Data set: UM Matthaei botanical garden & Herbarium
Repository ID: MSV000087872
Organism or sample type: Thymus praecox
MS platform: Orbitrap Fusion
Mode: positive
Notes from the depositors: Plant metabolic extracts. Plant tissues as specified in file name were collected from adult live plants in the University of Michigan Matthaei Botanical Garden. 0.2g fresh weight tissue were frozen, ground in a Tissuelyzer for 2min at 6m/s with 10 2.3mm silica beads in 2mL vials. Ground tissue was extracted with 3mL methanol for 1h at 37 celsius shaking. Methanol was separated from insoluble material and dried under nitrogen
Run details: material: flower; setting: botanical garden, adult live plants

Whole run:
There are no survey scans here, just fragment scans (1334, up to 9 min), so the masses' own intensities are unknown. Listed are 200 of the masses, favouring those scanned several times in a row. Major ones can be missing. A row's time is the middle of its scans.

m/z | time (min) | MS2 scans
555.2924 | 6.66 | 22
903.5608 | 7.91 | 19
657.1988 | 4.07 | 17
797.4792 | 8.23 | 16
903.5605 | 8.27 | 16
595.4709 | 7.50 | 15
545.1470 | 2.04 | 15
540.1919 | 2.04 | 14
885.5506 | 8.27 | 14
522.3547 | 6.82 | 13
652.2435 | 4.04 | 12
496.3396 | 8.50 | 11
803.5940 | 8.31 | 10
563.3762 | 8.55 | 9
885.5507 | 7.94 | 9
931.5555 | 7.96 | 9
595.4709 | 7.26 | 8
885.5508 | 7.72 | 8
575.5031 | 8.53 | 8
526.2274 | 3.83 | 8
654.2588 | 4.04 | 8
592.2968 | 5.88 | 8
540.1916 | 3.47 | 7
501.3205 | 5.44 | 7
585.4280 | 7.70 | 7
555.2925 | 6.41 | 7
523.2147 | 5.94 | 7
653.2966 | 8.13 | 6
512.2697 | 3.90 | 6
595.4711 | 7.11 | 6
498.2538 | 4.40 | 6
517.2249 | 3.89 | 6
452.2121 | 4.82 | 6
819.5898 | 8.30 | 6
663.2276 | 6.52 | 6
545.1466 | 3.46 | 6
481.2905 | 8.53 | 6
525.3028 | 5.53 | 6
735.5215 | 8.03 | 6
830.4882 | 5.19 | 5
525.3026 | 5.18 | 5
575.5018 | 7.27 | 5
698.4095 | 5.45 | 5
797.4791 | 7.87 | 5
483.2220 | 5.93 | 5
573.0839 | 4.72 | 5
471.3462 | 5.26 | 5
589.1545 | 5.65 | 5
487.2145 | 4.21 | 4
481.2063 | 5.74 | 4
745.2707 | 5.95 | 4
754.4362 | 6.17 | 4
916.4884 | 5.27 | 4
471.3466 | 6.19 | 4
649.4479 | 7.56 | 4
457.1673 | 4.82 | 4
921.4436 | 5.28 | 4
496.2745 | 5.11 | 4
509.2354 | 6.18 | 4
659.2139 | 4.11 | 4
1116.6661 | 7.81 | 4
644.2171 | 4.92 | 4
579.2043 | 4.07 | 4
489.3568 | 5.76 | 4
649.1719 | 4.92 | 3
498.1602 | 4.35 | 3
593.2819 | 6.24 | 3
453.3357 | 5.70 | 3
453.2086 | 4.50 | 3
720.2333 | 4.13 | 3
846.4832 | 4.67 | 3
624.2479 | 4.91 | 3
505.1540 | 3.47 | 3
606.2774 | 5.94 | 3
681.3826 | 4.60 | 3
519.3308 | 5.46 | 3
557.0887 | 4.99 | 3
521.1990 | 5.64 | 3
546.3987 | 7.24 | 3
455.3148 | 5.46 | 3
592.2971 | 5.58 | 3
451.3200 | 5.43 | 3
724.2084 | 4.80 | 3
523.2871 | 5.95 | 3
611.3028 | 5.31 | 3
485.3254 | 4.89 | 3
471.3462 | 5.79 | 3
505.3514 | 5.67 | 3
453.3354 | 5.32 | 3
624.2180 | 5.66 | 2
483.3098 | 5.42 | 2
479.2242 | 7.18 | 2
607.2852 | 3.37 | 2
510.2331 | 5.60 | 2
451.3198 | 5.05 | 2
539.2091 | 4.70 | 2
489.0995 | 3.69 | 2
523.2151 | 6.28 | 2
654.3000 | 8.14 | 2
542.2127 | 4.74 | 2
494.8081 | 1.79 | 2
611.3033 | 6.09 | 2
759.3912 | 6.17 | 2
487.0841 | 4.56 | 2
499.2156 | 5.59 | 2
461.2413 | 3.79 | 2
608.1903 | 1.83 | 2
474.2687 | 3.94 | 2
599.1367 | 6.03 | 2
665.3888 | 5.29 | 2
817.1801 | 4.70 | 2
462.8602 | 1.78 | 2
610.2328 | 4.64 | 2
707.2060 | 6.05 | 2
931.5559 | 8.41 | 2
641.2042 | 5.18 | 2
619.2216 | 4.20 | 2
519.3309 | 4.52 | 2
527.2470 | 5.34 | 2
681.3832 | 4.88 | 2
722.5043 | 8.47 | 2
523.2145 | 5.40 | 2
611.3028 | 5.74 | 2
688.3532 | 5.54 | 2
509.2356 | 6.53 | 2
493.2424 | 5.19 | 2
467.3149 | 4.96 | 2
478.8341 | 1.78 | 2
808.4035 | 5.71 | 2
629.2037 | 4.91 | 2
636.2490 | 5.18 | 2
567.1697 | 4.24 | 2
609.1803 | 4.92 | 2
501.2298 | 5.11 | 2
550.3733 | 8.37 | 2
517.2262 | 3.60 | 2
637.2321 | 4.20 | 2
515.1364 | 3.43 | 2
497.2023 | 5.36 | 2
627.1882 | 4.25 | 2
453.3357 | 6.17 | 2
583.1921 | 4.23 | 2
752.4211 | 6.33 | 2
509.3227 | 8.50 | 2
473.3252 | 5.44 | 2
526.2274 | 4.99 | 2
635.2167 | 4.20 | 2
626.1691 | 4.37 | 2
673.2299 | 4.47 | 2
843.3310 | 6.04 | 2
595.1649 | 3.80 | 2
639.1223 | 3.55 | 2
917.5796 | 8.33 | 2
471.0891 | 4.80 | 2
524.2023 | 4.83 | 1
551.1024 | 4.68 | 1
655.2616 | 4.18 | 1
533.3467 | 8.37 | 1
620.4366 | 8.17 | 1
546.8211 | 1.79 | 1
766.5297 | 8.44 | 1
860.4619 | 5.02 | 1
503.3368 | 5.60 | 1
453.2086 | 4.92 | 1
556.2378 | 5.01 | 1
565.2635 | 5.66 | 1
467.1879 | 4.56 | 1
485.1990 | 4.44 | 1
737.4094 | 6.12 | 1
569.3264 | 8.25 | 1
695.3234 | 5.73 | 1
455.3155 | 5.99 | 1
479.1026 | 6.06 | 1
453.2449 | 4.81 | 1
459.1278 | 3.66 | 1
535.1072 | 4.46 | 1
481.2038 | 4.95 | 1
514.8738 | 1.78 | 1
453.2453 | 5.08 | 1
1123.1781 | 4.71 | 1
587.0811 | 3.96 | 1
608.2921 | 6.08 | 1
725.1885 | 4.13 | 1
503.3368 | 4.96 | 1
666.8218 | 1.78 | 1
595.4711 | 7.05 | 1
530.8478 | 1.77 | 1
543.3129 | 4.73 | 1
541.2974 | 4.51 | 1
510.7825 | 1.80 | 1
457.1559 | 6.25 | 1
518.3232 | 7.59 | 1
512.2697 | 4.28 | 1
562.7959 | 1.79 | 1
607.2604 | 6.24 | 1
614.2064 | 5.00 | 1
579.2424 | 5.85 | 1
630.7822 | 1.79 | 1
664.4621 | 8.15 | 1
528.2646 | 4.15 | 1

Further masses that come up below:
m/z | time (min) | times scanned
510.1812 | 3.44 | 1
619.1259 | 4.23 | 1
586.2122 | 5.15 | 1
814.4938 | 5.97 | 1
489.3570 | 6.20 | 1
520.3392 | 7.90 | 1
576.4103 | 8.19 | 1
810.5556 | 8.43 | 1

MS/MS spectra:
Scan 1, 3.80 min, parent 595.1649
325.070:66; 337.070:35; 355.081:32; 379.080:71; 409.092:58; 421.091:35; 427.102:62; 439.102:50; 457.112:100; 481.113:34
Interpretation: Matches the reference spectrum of Vicenin 2. Formula C27H30O15, ion [M+H]+, structure O=c1cc(-c2ccc(O)cc2)oc2c(C3OC(CO)C(O)C(O)C3O)c(O)c(C3OC(CO)C(O)C(O)C3O)c(O)c12. Compound class: Phenylpropanoids and polyketides > Flavonoids.
Peaks:
m/z 325.070 C18H13O6+
m/z 337.070 C19H13O6+
m/z 355.081 C19H15O7+
m/z 427.102 C22H19O9+ loss of C5H12O6
m/z 457.112 C23H21O10+ loss of C4H10O5
m/z 481.113 C25H21O10+

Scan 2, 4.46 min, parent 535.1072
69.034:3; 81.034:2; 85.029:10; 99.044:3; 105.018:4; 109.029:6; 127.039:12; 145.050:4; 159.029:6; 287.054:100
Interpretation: [M+H]+ of C24H22O14; probably UNII-Y21Y84KXUM, O=C(O)CC(=O)OCC1OC(Oc2c(-c3ccc(O)cc3)oc3cc(O)cc(O)c3c2=O)C(O)C(O)C1O or a near isomer. Likely class: Flavonoids.
Peaks:
m/z 85.029 C4H5O2+
m/z 109.029 C6H5O2+
m/z 127.039 C6H7O3+
m/z 159.029 C6H7O5+
m/z 287.054 C15H11O6+

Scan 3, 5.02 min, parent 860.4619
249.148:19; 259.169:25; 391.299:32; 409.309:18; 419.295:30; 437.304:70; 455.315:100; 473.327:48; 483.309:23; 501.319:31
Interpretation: Tentatively CC1(C)CCC2(C(=O)OC3OC(CO)C(O)C(O)C3O)CCC3(C)C(=CCC4C5(C)CC(O)C(OC6OC(CO)C(O)C(O)C6O)C(C)(C(=O)O)C5CCC43C)C2C1O or a related isomer (C42H66O17, [M+NH4]+).
Ranked candidates for C42H66O17 [M+NH4]+:
CC1(C)CCC2(C(=O)OC3OC(CO)C(O)C(O)C3O)CCC3(C)C(=CCC4C5(C)CC(O)C(OC6OC(CO)C(O)C(O)C6O)C(C)(C(=O)O)C5CCC43C)C2C1O (0.08)
CC1CCC2(C(=O)OC3OC(CO)C(O)C(O)C3O)CCC3(C)C(=CCC4C5(C)CC(O)C(O)C(C)(C(=O)OC6OC(CO)C(O)C(O)C6O)C5CCC43C)C2C1(C)O (0.03)
something else (0.89)
Peaks:
m/z 249.148 C15H21O3+
m/z 259.169 C17H23O2+
m/z 391.299 C28H39O+
m/z 409.309 C28H41O2+
m/z 419.295 C29H39O2+
m/z 437.304 C29H41O3+
m/z 455.315 C29H43O4+
m/z 473.327 C29H45O5+
m/z 483.309 C30H43O5+
m/z 501.319 C30H45O6+

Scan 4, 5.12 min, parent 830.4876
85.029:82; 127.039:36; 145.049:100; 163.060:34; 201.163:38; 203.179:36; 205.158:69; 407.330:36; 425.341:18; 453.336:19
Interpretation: Tentatively CC1(C)CCC2(C(=O)OC3OC(CO)C(O)C(O)C3OC3OC(CO)C(O)C(O)C3O)CCC3(C)C(=CCC4C5(C)CC(O)C(O)C(C)(C)C5CCC43C)C2C1O or a related isomer (C42H68O15, [M+NH4]+).
Ranked candidates for C42H68O15 [M+NH4]+:
CC1(C)CCC2(C(=O)OC3OC(CO)C(O)C(O)C3OC3OC(CO)C(O)C(O)C3O)CCC3(C)C(=CCC4C5(C)CC(O)C(O)C(C)(C)C5CCC43C)C2C1O (0.33)
CC1(C)CCC2(C(=O)OC3OC(COC4OC(CO)C(O)C(O)C4O)C(O)C(O)C3O)CCC3(C)C(=CCC4C5(C)CC(O)C(O)C(C)(C)C5CCC43C)C2C1O (0.03)
something else (0.64)
Peaks:
m/z 85.029 C4H5O2+
m/z 127.039 C6H7O3+
m/z 145.049 C6H9O4+
m/z 163.060 C6H11O5+
m/z 201.163 C15H21+
m/z 203.179 C15H23+
m/z 205.158 C14H21O+
m/z 407.330 C29H43O+
m/z 425.341 C29H45O2+
m/z 453.336 C30H45O3+

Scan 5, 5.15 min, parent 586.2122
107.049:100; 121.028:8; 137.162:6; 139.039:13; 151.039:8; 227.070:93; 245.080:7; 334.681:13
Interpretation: Tentatively Virgaureoside A, O=C(OCc1ccccc1OC1OC(CO)C(O)C(O)C1O)c1ccccc1OC1OC(CO)C(O)C(O)C1O or a related isomer (C26H32O14, [M+NH4]+). Likely class: Organooxygen compounds.
Ranked candidates for C26H32O14 [M+NH4]+:
Virgaureoside A, O=C(OCc1ccccc1OC1OC(CO)C(O)C(O)C1O)c1ccccc1OC1OC(CO)C(O)C(O)C1O (0.32)
O=C(OCc1ccccc1OC1OC(CO)C(O)C(O)C1O)c1ccc(OC2OC(CO)C(O)C(O)C2O)cc1 (0.04)
something else (0.64)
Peaks:
m/z 107.049 C7H7O+
m/z 121.028 C7H5O2+
m/z 139.039 C7H7O3+
m/z 151.039 C8H7O3+
m/z 227.070 C14H11O3+
m/z 245.080 C14H13O4+

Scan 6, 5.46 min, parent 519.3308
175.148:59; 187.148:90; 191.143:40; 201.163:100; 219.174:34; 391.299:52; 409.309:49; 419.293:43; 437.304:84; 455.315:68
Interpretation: [M+H]+ of C30H46O7; probably CC1(C)CCC2(C(=O)O)CCC3(C)C(=CCC4C5(C)CC(O)C(O)C(C)(C(=O)O)C5CCC43C)C2C1O or a near isomer. Likely class: Prenol lipids.
Peaks:
m/z 175.148 C13H19+
m/z 187.148 C14H19+
m/z 191.143 C13H19O+
m/z 201.163 C15H21+
m/z 219.174 C15H23O+
m/z 391.299 C28H39O+
m/z 409.309 C28H41O2+ loss of C2H6O5
m/z 419.293 C29H39O2+
m/z 437.304 C29H41O3+
m/z 455.315 C29H43O4+ loss of CH2O2 + H2O

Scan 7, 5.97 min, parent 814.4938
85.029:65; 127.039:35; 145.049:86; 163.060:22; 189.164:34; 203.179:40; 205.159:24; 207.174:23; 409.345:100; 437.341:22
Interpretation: Tentatively Caryocaroside II-1, CC1(C)CCC2(C(=O)O)CCC3(C)C(=CCC4C5(C)CCC(OC6OC(CO)C(O)C(OC7OC(CO)C(O)C(O)C7O)C6O)C(C)(CO)C5CCC43C)C2C1 or a related isomer (C42H68O14, [M+NH4]+).
Peaks:
m/z 85.029 C4H5O2+
m/z 127.039 C6H7O3+
m/z 145.049 C6H9O4+
m/z 163.060 C6H11O5+
m/z 189.164 C14H21+
m/z 203.179 C15H23+
m/z 205.159 C14H21O+
m/z 207.174 C14H23O+
m/z 409.345 C29H45O+
m/z 437.341 C30H45O2+

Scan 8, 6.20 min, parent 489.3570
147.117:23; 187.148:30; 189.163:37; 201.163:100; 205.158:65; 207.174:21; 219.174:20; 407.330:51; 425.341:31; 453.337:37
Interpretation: Tentative: euscaphic acid (C30H48O5, [M+H]+), C12(C(=O)O)CCC(C)C(C)(O)C1C1=CCC3C4(C)CC(O)C(O)C(C)(C)C4CCC3(C)C1(C)CC2, or a close isomer. The spectrum does not separate it from uncaric acid (CC1CCC2(C(=O)O)CCC3(C)C(=CCC4C5(C)CCC(O)C(C)(C)C5C(O)CC43C)C2C1(C)O).
Peaks:
m/z 147.117 C11H15+
m/z 187.148 C14H19+
m/z 189.163 C14H21+
m/z 201.163 C15H21+
m/z 205.158 C14H21O+
m/z 207.174 C14H23O+
m/z 219.174 C15H23O+
m/z 407.330 C29H43O+
m/z 425.341 C29H45O2+ loss of CH2O2 + H2O
m/z 453.337 C30H45O3+ loss of 2 H2O

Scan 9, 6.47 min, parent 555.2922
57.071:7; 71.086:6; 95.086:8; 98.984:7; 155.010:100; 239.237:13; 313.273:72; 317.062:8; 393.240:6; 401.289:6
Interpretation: Likely the lipid LPI 16:0 (C25H49O12P, [M+H-H2O]+).
Peaks:
m/z 57.071 C4H9+
m/z 71.086 C5H11+
m/z 95.086 C7H11+
m/z 98.984 H4O4P+
m/z 155.010 C3H8O5P+
m/z 239.237 C16H31O+
m/z 313.273 C19H37O3+
m/z 317.062 C9H18O10P+
m/z 393.240 C19H38O6P+ loss of C6H10O5
m/z 401.289 C22H41O6+ loss of C3H7O5P

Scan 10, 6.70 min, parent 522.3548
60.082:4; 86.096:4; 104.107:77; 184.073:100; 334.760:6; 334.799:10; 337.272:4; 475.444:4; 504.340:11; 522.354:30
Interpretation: LPC 18:1, C26H52NO7P, [M+H]+; lysophosphatidylcholine by its class-specific fragments.
Peaks:
m/z 86.096 C5H12N+
m/z 104.107 C5H14NO+
m/z 184.073 C5H15NO4P+
m/z 337.272 C21H37O3+
m/z 522.354 precursor

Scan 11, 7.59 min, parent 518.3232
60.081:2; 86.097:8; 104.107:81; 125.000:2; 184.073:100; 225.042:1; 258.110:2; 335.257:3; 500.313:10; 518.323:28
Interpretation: LPC 18:3, C26H48NO7P, [M+H]+; lysophosphatidylcholine by its class-specific fragments.
Peaks:
m/z 86.097 C5H12N+
m/z 104.107 C5H14NO+
m/z 184.073 C5H15NO4P+
m/z 500.313 C26H47NO6P+ loss of H2O
m/z 518.323 precursor

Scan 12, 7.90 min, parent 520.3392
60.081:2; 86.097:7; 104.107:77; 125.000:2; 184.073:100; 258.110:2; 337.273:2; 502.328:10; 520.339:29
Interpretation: lysophosphatidylcholine; LPC 18:2; C26H50NO7P; [M+H]+.
Peaks:
m/z 86.097 C5H12N+
m/z 104.107 C5H14NO+
m/z 184.073 C5H15NO4P+
m/z 502.328 C26H49NO6P+ loss of H2O
m/z 520.339 precursor

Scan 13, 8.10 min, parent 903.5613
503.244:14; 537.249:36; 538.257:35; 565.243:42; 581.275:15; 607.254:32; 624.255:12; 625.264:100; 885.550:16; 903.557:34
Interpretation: Tentatively C=Cc1c(C)c2cc3nc(c4c5nc(cc6[nH]c(cc1[nH]2)c(C)c6CC)C(C)=C5C(=O)OC4(O)C(=O)OC)C(CCC(=O)OCC=C(C)CCCC(C)CCCC(C)CCCC(C)C)C3C or a related isomer (C55H74N4O7, [M+H]+). Likely class: Tetrapyrroles and derivatives.
Peaks:
m/z 537.249 C32H33N4O4+
m/z 565.243 C33H33N4O5+
m/z 581.275 C34H37N4O5+
m/z 607.254 C35H35N4O6+
m/z 624.255 C35H36N4O7+•
m/z 625.264 C35H37N4O7+
m/z 885.550 C55H73N4O6+ loss of H2O
m/z 903.557 precursor

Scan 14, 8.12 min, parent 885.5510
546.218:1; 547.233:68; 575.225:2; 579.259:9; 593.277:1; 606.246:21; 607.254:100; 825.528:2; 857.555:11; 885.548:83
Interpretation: Tentatively Pheophytin-b, C=Cc1c(C)c2cc3nc(c4c5[nH]c(cc6nc(cc1[nH]2)C(C=O)=C6CC)c(C)c5C(=O)C4C(=O)OC)C(CCC(=O)OCC=C(C)CCCC(C)CCCC(C)CCCC(C)C)C3C or a related isomer (C55H72N4O6, [M+H]+). Likely class: Tetrapyrroles and derivatives.
Peaks:
m/z 547.233 C33H31N4O4+
m/z 579.259 C34H35N4O5+
m/z 606.246 C35H34N4O6+•
m/z 607.254 C35H35N4O6+
m/z 857.555 C54H73N4O5+ loss of CO
m/z 885.548 precursor

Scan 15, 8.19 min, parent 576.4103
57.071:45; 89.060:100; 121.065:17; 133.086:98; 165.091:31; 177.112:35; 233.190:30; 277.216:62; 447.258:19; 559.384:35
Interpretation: [M+NH4]+ of C30H54O9; best candidate, uncertain: Anapoe-X-114, CC(C)(C)CC(C)(C)c1ccc(OCCOCCOCCOCCOCCOCCOCCOCCO)cc1.
Ranked candidates for C30H54O9 [M+NH4]+:
Anapoe-X-114, CC(C)(C)CC(C)(C)c1ccc(OCCOCCOCCOCCOCCOCCOCCOCCO)cc1 (0.53)
CCCCCCCCc1ccc(OCCOCCOCCOCCOCCOCCOCCOCCO)cc1 (0.11)
something else (0.36)
Peaks:
m/z 57.071 C4H9+
m/z 89.060 C4H9O2+
m/z 121.065 C8H9O+
m/z 133.086 C6H13O3+
m/z 165.091 C10H13O2+
m/z 177.112 C8H17O4+
m/z 233.190 C16H25O+
m/z 277.216 C18H29O2+
m/z 447.258 C22H39O9+ loss of C8H19N
m/z 559.384 C30H55O9+ loss of NH3

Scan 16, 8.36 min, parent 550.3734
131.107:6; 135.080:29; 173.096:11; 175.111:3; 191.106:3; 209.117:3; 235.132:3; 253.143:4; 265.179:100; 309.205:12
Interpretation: [M+NH4]+ of C31H48O7; best candidate, uncertain: CCCCOCCOCC(O)COc1ccc(C(C)(C)c2ccc(OCC(O)COCCCC)cc2)cc1. Likely class: Benzene and substituted derivatives.
Ranked candidates for C31H48O7 [M+NH4]+:
CCCCOCCOCC(O)COc1ccc(C(C)(C)c2ccc(OCC(O)COCCCC)cc2)cc1 (0.65)
CC(C)COCCOCC(O)COc1ccc(C(C)(C)c2ccc(OCC(O)COCC(C)C)cc2)cc1 (in silico) (0.03)
something else (0.32)
Peaks:
m/z 131.107 C7H15O2+
m/z 135.080 C9H11O+
m/z 173.096 C12H13O+
m/z 253.143 C14H21O4+
m/z 265.179 C16H25O3+
m/z 309.205 C18H29O4+

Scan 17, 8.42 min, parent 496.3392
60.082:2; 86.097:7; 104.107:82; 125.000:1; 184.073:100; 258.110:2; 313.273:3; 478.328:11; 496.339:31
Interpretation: LPC 16:0, C24H50NO7P, [M+H]+; lysophosphatidylcholine by its class-specific fragments.
Peaks:
m/z 86.097 C5H12N+
m/z 104.107 C5H14NO+
m/z 184.073 C5H15NO4P+
m/z 478.328 C24H49NO6P+ loss of H2O
m/z 496.339 precursor

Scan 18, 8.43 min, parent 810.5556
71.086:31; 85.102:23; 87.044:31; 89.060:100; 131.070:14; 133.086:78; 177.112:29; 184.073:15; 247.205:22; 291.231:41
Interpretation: Tentatively CCCCCCCCCc1ccc(OCCOCCOCCOCCOCCOCCOCCOCCOCCOCCOCCOCCOCCO)cc1 or a related isomer (C41H76O14, [M+NH4]+).
Ranked candidates for C41H76O14 [M+NH4]+:
CCCCCCCCCc1ccc(OCCOCCOCCOCCOCCOCCOCCOCCOCCOCCOCCOCCOCCO)cc1 (0.23)
CCCCCCC(C)(C)c1ccc(OCCOCCOCCOCCOCCOCCOCCOCCOCCOCCOCCOCCOCCO)cc1 (0.05)
CCC(C)CCC(CC)c1ccc(OCCOCCOCCOCCOCCOCCOCCOCCOCCOCCOCCOCCOCCO)cc1 (0.05)
CCCCCC(C)(CC)c1ccc(OCCOCCOCCOCCOCCOCCOCCOCCOCCOCCOCCOCCOCCO)cc1 (0.03)
something else (0.64)
Peaks:
m/z 71.086 C5H11+
m/z 85.102 C6H13+
m/z 87.044 C4H7O2+
m/z 89.060 C4H9O2+
m/z 131.070 C6H11O3+
m/z 133.086 C6H13O3+
m/z 177.112 C8H17O4+
m/z 247.205 C17H27O+
m/z 291.231 C19H31O2+

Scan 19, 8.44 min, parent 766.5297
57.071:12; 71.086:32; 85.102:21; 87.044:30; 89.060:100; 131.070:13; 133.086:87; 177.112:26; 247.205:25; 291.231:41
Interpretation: Tentatively CCCCCCCCCc1ccc(OCCOCCOCCOCCOCCOCCOCCOCCOCCOCCOCCOCCO)cc1 or a related isomer (C39H72O13, [M+NH4]+).
Ranked candidates for C39H72O13 [M+NH4]+:
CCCCCCCCCc1ccc(OCCOCCOCCOCCOCCOCCOCCOCCOCCOCCOCCOCCO)cc1 (0.33)
CCCCCCC(C)(C)c1ccc(OCCOCCOCCOCCOCCOCCOCCOCCOCCOCCOCCOCCO)cc1 (0.04)
something else (0.63)
Peaks:
m/z 57.071 C4H9+
m/z 71.086 C5H11+
m/z 85.102 C6H13+
m/z 87.044 C4H7O2+
m/z 89.060 C4H9O2+
m/z 131.070 C6H11O3+
m/z 133.086 C6H13O3+
m/z 177.112 C8H17O4+
m/z 247.205 C17H27O+
m/z 291.231 C19H31O2+

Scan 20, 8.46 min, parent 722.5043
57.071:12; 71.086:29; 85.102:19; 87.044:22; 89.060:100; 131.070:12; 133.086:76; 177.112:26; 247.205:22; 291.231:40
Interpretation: Tentatively CCCCCCCCCc1ccc(OCCOCCOCCOCCOCCOCCOCCOCCOCCOCCOCCO)cc1 or a related isomer (C37H68O12, [M+NH4]+). Likely class: Phenol ethers.
Ranked candidates for C37H68O12 [M+NH4]+:
CCCCCCCCCc1ccc(OCCOCCOCCOCCOCCOCCOCCOCCOCCOCCOCCO)cc1 (0.37)
CCCCCCC(C)(C)c1ccc(OCCOCCOCCOCCOCCOCCOCCOCCOCCOCCOCCO)cc1 (0.11)
CCC(C)CCC(CC)c1ccc(OCCOCCOCCOCCOCCOCCOCCOCCOCCOCCOCCO)cc1 (0.06)
something else (0.46)
Peaks:
m/z 57.071 C4H9+
m/z 71.086 C5H11+
m/z 85.102 C6H13+
m/z 87.044 C4H7O2+
m/z 89.060 C4H9O2+
m/z 131.070 C6H11O3+
m/z 133.086 C6H13O3+
m/z 177.112 C8H17O4+
m/z 247.205 C17H27O+
m/z 291.231 C19H31O2+

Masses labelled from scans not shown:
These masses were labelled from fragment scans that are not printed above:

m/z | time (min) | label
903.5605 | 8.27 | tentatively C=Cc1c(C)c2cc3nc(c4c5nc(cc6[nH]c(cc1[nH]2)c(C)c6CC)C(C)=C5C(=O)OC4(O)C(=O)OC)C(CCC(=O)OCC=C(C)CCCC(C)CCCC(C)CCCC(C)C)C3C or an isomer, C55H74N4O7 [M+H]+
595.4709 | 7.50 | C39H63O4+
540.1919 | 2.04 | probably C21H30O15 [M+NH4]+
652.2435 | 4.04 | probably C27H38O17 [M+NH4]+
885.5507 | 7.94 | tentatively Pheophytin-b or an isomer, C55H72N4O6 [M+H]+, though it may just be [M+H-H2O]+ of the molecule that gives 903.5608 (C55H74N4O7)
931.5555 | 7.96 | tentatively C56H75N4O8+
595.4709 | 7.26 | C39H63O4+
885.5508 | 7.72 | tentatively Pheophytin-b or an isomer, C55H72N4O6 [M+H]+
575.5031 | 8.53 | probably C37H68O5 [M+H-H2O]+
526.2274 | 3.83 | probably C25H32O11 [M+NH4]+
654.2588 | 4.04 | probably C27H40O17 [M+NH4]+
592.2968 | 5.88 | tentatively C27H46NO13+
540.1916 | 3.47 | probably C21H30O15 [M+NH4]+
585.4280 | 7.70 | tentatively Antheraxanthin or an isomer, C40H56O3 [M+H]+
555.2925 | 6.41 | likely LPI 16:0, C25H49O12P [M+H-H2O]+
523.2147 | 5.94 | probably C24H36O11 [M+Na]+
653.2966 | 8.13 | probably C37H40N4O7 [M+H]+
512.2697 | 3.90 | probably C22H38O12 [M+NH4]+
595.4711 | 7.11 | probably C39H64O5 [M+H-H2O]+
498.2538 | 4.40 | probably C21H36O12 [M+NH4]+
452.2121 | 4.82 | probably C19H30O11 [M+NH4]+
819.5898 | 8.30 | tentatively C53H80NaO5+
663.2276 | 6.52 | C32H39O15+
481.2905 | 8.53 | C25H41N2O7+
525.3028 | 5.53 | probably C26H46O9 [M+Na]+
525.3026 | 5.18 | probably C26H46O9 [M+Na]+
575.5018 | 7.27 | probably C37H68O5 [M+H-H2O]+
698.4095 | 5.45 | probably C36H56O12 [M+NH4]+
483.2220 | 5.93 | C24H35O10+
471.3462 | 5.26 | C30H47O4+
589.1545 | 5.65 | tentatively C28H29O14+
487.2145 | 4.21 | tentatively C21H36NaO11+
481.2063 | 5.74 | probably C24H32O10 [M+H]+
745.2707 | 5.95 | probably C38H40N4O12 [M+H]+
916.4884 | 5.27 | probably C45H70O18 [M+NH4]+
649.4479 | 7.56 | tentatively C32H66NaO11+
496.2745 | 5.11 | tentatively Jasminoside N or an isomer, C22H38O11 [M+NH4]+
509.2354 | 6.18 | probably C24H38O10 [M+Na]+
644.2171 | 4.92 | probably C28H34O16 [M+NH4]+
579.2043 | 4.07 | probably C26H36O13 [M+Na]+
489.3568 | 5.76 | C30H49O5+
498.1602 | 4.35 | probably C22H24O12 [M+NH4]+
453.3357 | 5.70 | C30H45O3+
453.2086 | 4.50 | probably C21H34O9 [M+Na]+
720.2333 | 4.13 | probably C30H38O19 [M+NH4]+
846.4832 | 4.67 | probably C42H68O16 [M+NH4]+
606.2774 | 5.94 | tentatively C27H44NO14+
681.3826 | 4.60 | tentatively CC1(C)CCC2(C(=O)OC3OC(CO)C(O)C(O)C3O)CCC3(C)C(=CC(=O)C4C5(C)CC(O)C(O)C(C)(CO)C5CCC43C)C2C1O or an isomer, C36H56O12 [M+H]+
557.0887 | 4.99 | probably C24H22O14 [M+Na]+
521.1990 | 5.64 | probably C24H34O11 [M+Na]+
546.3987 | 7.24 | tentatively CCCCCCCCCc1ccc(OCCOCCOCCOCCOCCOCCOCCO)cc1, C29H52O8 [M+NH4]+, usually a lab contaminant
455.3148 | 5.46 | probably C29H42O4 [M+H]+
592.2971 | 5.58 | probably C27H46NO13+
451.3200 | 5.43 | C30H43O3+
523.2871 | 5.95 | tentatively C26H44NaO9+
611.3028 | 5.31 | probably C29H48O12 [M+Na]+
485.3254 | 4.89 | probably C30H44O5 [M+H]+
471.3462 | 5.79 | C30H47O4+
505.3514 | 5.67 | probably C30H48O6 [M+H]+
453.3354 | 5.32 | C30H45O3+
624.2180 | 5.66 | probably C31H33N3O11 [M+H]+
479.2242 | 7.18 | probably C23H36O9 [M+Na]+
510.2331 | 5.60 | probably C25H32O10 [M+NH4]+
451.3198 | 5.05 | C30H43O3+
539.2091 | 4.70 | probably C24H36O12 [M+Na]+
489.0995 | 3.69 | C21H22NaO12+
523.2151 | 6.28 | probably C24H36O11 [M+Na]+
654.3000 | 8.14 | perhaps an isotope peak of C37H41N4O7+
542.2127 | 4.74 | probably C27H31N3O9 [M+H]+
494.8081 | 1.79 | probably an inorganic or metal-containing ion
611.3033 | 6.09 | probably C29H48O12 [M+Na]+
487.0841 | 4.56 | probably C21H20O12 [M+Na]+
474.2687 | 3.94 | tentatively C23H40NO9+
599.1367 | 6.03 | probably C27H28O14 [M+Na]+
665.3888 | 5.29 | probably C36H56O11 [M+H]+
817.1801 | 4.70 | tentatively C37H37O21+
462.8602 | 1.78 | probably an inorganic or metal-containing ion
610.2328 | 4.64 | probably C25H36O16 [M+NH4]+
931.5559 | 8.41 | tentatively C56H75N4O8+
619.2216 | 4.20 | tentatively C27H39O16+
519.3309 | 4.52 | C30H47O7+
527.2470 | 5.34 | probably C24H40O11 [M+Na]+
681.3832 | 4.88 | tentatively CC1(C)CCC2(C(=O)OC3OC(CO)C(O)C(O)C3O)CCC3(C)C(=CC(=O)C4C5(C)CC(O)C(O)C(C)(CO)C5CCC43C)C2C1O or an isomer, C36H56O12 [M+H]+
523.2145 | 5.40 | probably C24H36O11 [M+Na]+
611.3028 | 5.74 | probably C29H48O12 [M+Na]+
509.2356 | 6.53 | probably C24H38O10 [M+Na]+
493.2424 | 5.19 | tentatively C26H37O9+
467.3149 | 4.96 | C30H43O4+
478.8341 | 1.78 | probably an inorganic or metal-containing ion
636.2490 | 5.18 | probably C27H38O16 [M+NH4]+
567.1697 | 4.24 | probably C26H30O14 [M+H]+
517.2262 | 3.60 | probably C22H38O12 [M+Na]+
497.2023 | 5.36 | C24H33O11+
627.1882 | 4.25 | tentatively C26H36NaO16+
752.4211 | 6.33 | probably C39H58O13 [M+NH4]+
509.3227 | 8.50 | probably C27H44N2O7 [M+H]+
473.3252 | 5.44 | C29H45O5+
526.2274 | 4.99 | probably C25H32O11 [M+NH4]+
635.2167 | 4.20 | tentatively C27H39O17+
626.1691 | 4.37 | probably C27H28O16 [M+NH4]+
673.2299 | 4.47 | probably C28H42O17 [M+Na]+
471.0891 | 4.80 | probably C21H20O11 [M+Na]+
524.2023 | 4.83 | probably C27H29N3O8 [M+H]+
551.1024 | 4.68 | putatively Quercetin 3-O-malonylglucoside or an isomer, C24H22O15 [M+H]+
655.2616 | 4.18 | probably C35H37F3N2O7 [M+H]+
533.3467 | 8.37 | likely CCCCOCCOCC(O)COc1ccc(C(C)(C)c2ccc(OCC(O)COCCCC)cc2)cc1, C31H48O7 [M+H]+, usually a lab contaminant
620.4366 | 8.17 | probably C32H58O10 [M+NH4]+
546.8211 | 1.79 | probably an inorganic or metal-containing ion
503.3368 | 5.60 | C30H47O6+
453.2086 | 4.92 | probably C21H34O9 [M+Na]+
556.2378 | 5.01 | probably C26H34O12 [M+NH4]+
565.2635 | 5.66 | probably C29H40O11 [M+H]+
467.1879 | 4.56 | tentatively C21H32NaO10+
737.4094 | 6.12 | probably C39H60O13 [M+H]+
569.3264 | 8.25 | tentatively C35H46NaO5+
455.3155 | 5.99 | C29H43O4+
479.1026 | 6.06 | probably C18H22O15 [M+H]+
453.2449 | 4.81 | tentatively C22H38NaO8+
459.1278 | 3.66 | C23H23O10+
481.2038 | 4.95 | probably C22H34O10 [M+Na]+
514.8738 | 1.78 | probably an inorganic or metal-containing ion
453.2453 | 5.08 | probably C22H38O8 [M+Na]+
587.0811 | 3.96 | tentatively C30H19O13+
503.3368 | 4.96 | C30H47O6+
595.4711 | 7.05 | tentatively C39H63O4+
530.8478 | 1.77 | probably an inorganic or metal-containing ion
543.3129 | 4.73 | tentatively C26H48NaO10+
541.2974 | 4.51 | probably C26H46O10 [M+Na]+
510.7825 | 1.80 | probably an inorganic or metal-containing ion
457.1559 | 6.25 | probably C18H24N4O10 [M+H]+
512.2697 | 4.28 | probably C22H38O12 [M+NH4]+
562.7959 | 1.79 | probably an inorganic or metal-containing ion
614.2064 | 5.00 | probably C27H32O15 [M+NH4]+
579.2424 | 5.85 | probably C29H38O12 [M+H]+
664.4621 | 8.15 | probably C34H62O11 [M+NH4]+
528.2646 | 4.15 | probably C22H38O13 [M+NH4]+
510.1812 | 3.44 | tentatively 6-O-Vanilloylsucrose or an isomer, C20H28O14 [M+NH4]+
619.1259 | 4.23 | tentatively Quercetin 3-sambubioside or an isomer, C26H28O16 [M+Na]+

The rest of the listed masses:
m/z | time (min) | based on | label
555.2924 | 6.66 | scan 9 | likely LPI 16:0, C25H49O12P [M+H-H2O]+
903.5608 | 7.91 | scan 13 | tentatively C=Cc1c(C)c2cc3nc(c4c5nc(cc6[nH]c(cc1[nH]2)c(C)c6CC)C(C)=C5C(=O)OC4(O)C(=O)OC)C(CCC(=O)OCC=C(C)CCCC(C)CCCC(C)CCCC(C)C)C3C or an isomer, C55H74N4O7 [M+H]+
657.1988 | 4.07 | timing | probably [M+Na]+ of the molecule that gives 652.2435 (C27H38O17)
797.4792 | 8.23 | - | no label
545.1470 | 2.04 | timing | probably [M+Na]+ of the molecule that gives 540.1919 (C21H30O15)
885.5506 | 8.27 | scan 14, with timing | tentatively Pheophytin-b or an isomer, C55H72N4O6 [M+H]+, though it may just be [M+H-H2O]+ of the molecule that gives 903.5605 (C55H74N4O7)
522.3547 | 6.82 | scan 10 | LPC 18:1, C26H52NO7P [M+H]+
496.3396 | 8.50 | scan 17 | LPC 16:0, C24H50NO7P [M+H]+
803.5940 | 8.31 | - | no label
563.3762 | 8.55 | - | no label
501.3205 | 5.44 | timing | probably [M+H-H2O]+ of the molecule that gives 519.3308 (C30H46O7)
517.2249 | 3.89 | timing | probably [M+Na]+ of the molecule that gives 512.2697 (C22H38O12)
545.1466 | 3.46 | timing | probably [M+Na]+ of the molecule that gives 540.1916 (C21H30O15)
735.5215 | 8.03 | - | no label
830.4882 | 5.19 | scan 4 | tentatively CC1(C)CCC2(C(=O)OC3OC(CO)C(O)C(O)C3OC3OC(CO)C(O)C(O)C3O)CCC3(C)C(=CCC4C5(C)CC(O)C(O)C(C)(C)C5CCC43C)C2C1O or an isomer, C42H68O15 [M+NH4]+
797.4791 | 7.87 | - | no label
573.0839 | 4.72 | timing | probably [M+Na]+ of the molecule that gives 551.1024 (putatively Quercetin 3-O-malonylglucoside or an isomer)
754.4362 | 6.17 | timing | probably [M+NH4]+ of the molecule that gives 737.4094 (C39H60O13)
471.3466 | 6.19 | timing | probably [M+H-H2O]+ of the molecule that gives 489.3570 (tentatively euscaphic acid or an isomer)
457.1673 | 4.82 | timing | probably [M+Na]+ of the molecule that gives 452.2121 (C19H30O11)
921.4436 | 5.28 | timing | probably [M+Na]+ of the molecule that gives 916.4884 (C45H70O18)
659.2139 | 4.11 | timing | probably [M+Na]+ of the molecule that gives 654.2588 (C27H40O17)
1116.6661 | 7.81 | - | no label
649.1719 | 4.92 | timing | probably [M+Na]+ of the molecule that gives 644.2171 (C28H34O16)
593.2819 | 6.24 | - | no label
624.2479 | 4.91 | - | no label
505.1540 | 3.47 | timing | probably [M+H-H2O]+ of the molecule that gives 540.1916 (C21H30O15)
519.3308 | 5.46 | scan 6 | likely CC1(C)CCC2(C(=O)O)CCC3(C)C(=CCC4C5(C)CC(O)C(O)C(C)(C(=O)O)C5CCC43C)C2C1O or an isomer, C30H46O7 [M+H]+
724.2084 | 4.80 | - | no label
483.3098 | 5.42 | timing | probably [M+H-2H2O]+ of the molecule that gives 519.3308 (C30H46O7)
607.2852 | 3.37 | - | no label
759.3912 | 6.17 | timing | probably [M+Na]+ of the molecule that gives 737.4094 (C39H60O13)
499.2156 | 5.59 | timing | probably [M+H]+ of the molecule that gives 521.1990 (C24H34O11)
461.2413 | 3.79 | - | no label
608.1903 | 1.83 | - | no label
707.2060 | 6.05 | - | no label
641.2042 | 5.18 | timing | probably [M+Na]+ of the molecule that gives 636.2490 (C27H38O16)
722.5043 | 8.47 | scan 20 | tentatively CCCCCCCCCc1ccc(OCCOCCOCCOCCOCCOCCOCCOCCOCCOCCOCCO)cc1 or an isomer, C37H68O12 [M+NH4]+, usually a lab contaminant
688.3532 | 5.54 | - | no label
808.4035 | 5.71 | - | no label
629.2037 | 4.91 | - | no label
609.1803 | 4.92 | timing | probably [M+H-H2O]+ of the molecule that gives 644.2171 (C28H34O16)
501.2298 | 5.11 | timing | probably [M+Na]+ of the molecule that gives 496.2745 (tentatively Jasminoside N or an isomer)
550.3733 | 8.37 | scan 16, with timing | probably [M+NH4]+ of the molecule that gives 533.3467 (C31H48O7), usually a lab contaminant
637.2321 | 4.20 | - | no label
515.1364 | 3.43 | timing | probably [M+Na]+ of the molecule that gives 510.1812 (tentatively 6-O-Vanilloylsucrose or an isomer)
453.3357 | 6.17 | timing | probably [M+H-2H2O]+ of the molecule that gives 489.3570 (tentatively euscaphic acid or an isomer)
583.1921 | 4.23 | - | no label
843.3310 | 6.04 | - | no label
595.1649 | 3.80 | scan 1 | putatively Vicenin 2, C27H30O15 [M+H]+
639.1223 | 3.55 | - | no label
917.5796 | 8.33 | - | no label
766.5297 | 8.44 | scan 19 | tentatively CCCCCCCCCc1ccc(OCCOCCOCCOCCOCCOCCOCCOCCOCCOCCOCCOCCO)cc1 or an isomer, C39H72O13 [M+NH4]+, usually a lab contaminant
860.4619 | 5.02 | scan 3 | tentatively CC1(C)CCC2(C(=O)OC3OC(CO)C(O)C(O)C3O)CCC3(C)C(=CCC4C5(C)CC(O)C(OC6OC(CO)C(O)C(O)C6O)C(C)(C(=O)O)C5CCC43C)C2C1O or an isomer, C42H66O17 [M+NH4]+
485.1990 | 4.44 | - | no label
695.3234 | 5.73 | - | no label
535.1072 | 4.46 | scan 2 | likely UNII-Y21Y84KXUM or an isomer, C24H22O14 [M+H]+
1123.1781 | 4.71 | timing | probably [2M+Na]+ of the molecule that gives 551.1024 (putatively Quercetin 3-O-malonylglucoside or an isomer)
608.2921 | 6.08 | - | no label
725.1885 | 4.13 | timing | probably [M+Na]+ of the molecule that gives 720.2333 (C30H38O19)
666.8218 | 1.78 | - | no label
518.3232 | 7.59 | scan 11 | LPC 18:3, C26H48NO7P [M+H]+
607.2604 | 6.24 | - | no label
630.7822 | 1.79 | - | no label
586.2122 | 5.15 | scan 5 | tentatively Virgaureoside A or an isomer, C26H32O14 [M+NH4]+
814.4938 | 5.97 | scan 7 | tentatively Caryocaroside II-1 or an isomer, C42H68O14 [M+NH4]+
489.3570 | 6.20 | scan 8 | tentatively euscaphic acid or an isomer, C30H48O5 [M+H]+
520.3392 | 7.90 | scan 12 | LPC 18:2, C26H50NO7P [M+H]+
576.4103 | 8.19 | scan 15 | tentatively Anapoe-X-114, C30H54O9 [M+NH4]+, usually a lab contaminant
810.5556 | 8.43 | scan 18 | tentatively CCCCCCCCCc1ccc(OCCOCCOCCOCCOCCOCCOCCOCCOCCOCCOCCOCCOCCO)cc1 or an isomer, C41H76O14 [M+NH4]+, usually a lab contaminant

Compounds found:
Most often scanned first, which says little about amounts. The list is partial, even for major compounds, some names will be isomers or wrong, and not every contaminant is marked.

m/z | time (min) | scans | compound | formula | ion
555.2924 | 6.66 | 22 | likely LPI 16:0 | C25H49O12P | [M+H-H2O]+
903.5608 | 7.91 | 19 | tentatively C=Cc1c(C)c2cc3nc(c4c5nc(cc6[nH]c(cc1[nH]2)c(C)c6CC)C(C)=C5C(=O)OC4(O)C(=O)OC)C(CCC(=O)OCC=C(C)CCCC(C)CCCC(C)CCCC(C)C)C3C or an isomer | C55H74N4O7 | [M+H]+
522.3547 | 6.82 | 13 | LPC 18:1 | C26H52NO7P | [M+H]+
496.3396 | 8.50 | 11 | LPC 16:0 | C24H50NO7P | [M+H]+
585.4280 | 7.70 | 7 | tentatively Antheraxanthin or an isomer | C40H56O3 | [M+H]+
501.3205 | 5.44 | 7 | likely CC1(C)CCC2(C(=O)O)CCC3(C)C(=CCC4C5(C)CC(O)C(O)C(C)(C(=O)O)C5CCC43C)C2C1O or an isomer | C30H46O7 | probably [M+H-H2O]+
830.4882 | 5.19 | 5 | tentatively CC1(C)CCC2(C(=O)OC3OC(CO)C(O)C(O)C3OC3OC(CO)C(O)C(O)C3O)CCC3(C)C(=CCC4C5(C)CC(O)C(O)C(C)(C)C5CCC43C)C2C1O or an isomer | C42H68O15 | [M+NH4]+
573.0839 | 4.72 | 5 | putatively Quercetin 3-O-malonylglucoside or an isomer | C24H22O15 | probably [M+Na]+
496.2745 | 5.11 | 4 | tentatively Jasminoside N or an isomer | C22H38O11 | [M+NH4]+
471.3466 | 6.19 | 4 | tentatively euscaphic acid or an isomer | C30H48O5 | probably [M+H-H2O]+
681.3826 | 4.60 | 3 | tentatively CC1(C)CCC2(C(=O)OC3OC(CO)C(O)C(O)C3O)CCC3(C)C(=CC(=O)C4C5(C)CC(O)C(O)C(C)(CO)C5CCC43C)C2C1O or an isomer | C36H56O12 | [M+H]+
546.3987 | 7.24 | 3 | tentatively CCCCCCCCCc1ccc(OCCOCCOCCOCCOCCOCCOCCO)cc1, usually a lab contaminant | C29H52O8 | [M+NH4]+
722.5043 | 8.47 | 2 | tentatively CCCCCCCCCc1ccc(OCCOCCOCCOCCOCCOCCOCCOCCOCCOCCOCCO)cc1 or an isomer, usually a lab contaminant | C37H68O12 | [M+NH4]+
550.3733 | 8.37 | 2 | likely CCCCOCCOCC(O)COc1ccc(C(C)(C)c2ccc(OCC(O)COCCCC)cc2)cc1, usually a lab contaminant | C31H48O7 | probably [M+NH4]+
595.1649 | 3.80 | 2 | putatively Vicenin 2 | C27H30O15 | [M+H]+
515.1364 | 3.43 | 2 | tentatively 6-O-Vanilloylsucrose or an isomer | C20H28O14 | probably [M+Na]+
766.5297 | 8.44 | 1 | tentatively CCCCCCCCCc1ccc(OCCOCCOCCOCCOCCOCCOCCOCCOCCOCCOCCOCCO)cc1 or an isomer, usually a lab contaminant | C39H72O13 | [M+NH4]+
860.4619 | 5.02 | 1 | tentatively CC1(C)CCC2(C(=O)OC3OC(CO)C(O)C(O)C3O)CCC3(C)C(=CCC4C5(C)CC(O)C(OC6OC(CO)C(O)C(O)C6O)C(C)(C(=O)O)C5CCC43C)C2C1O or an isomer | C42H66O17 | [M+NH4]+
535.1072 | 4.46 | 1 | likely UNII-Y21Y84KXUM or an isomer | C24H22O14 | [M+H]+
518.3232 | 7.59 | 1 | LPC 18:3 | C26H48NO7P | [M+H]+
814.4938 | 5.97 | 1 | tentatively Caryocaroside II-1 or an isomer | C42H68O14 | [M+NH4]+
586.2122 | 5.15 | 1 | tentatively Virgaureoside A or an isomer | C26H32O14 | [M+NH4]+
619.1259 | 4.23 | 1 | tentatively Quercetin 3-sambubioside or an isomer | C26H28O16 | [M+Na]+
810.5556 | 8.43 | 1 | tentatively CCCCCCCCCc1ccc(OCCOCCOCCOCCOCCOCCOCCOCCOCCOCCOCCOCCOCCO)cc1 or an isomer, usually a lab contaminant | C41H76O14 | [M+NH4]+
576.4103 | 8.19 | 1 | tentatively Anapoe-X-114, usually a lab contaminant | C30H54O9 | [M+NH4]+
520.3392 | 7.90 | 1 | LPC 18:2 | C26H50NO7P | [M+H]+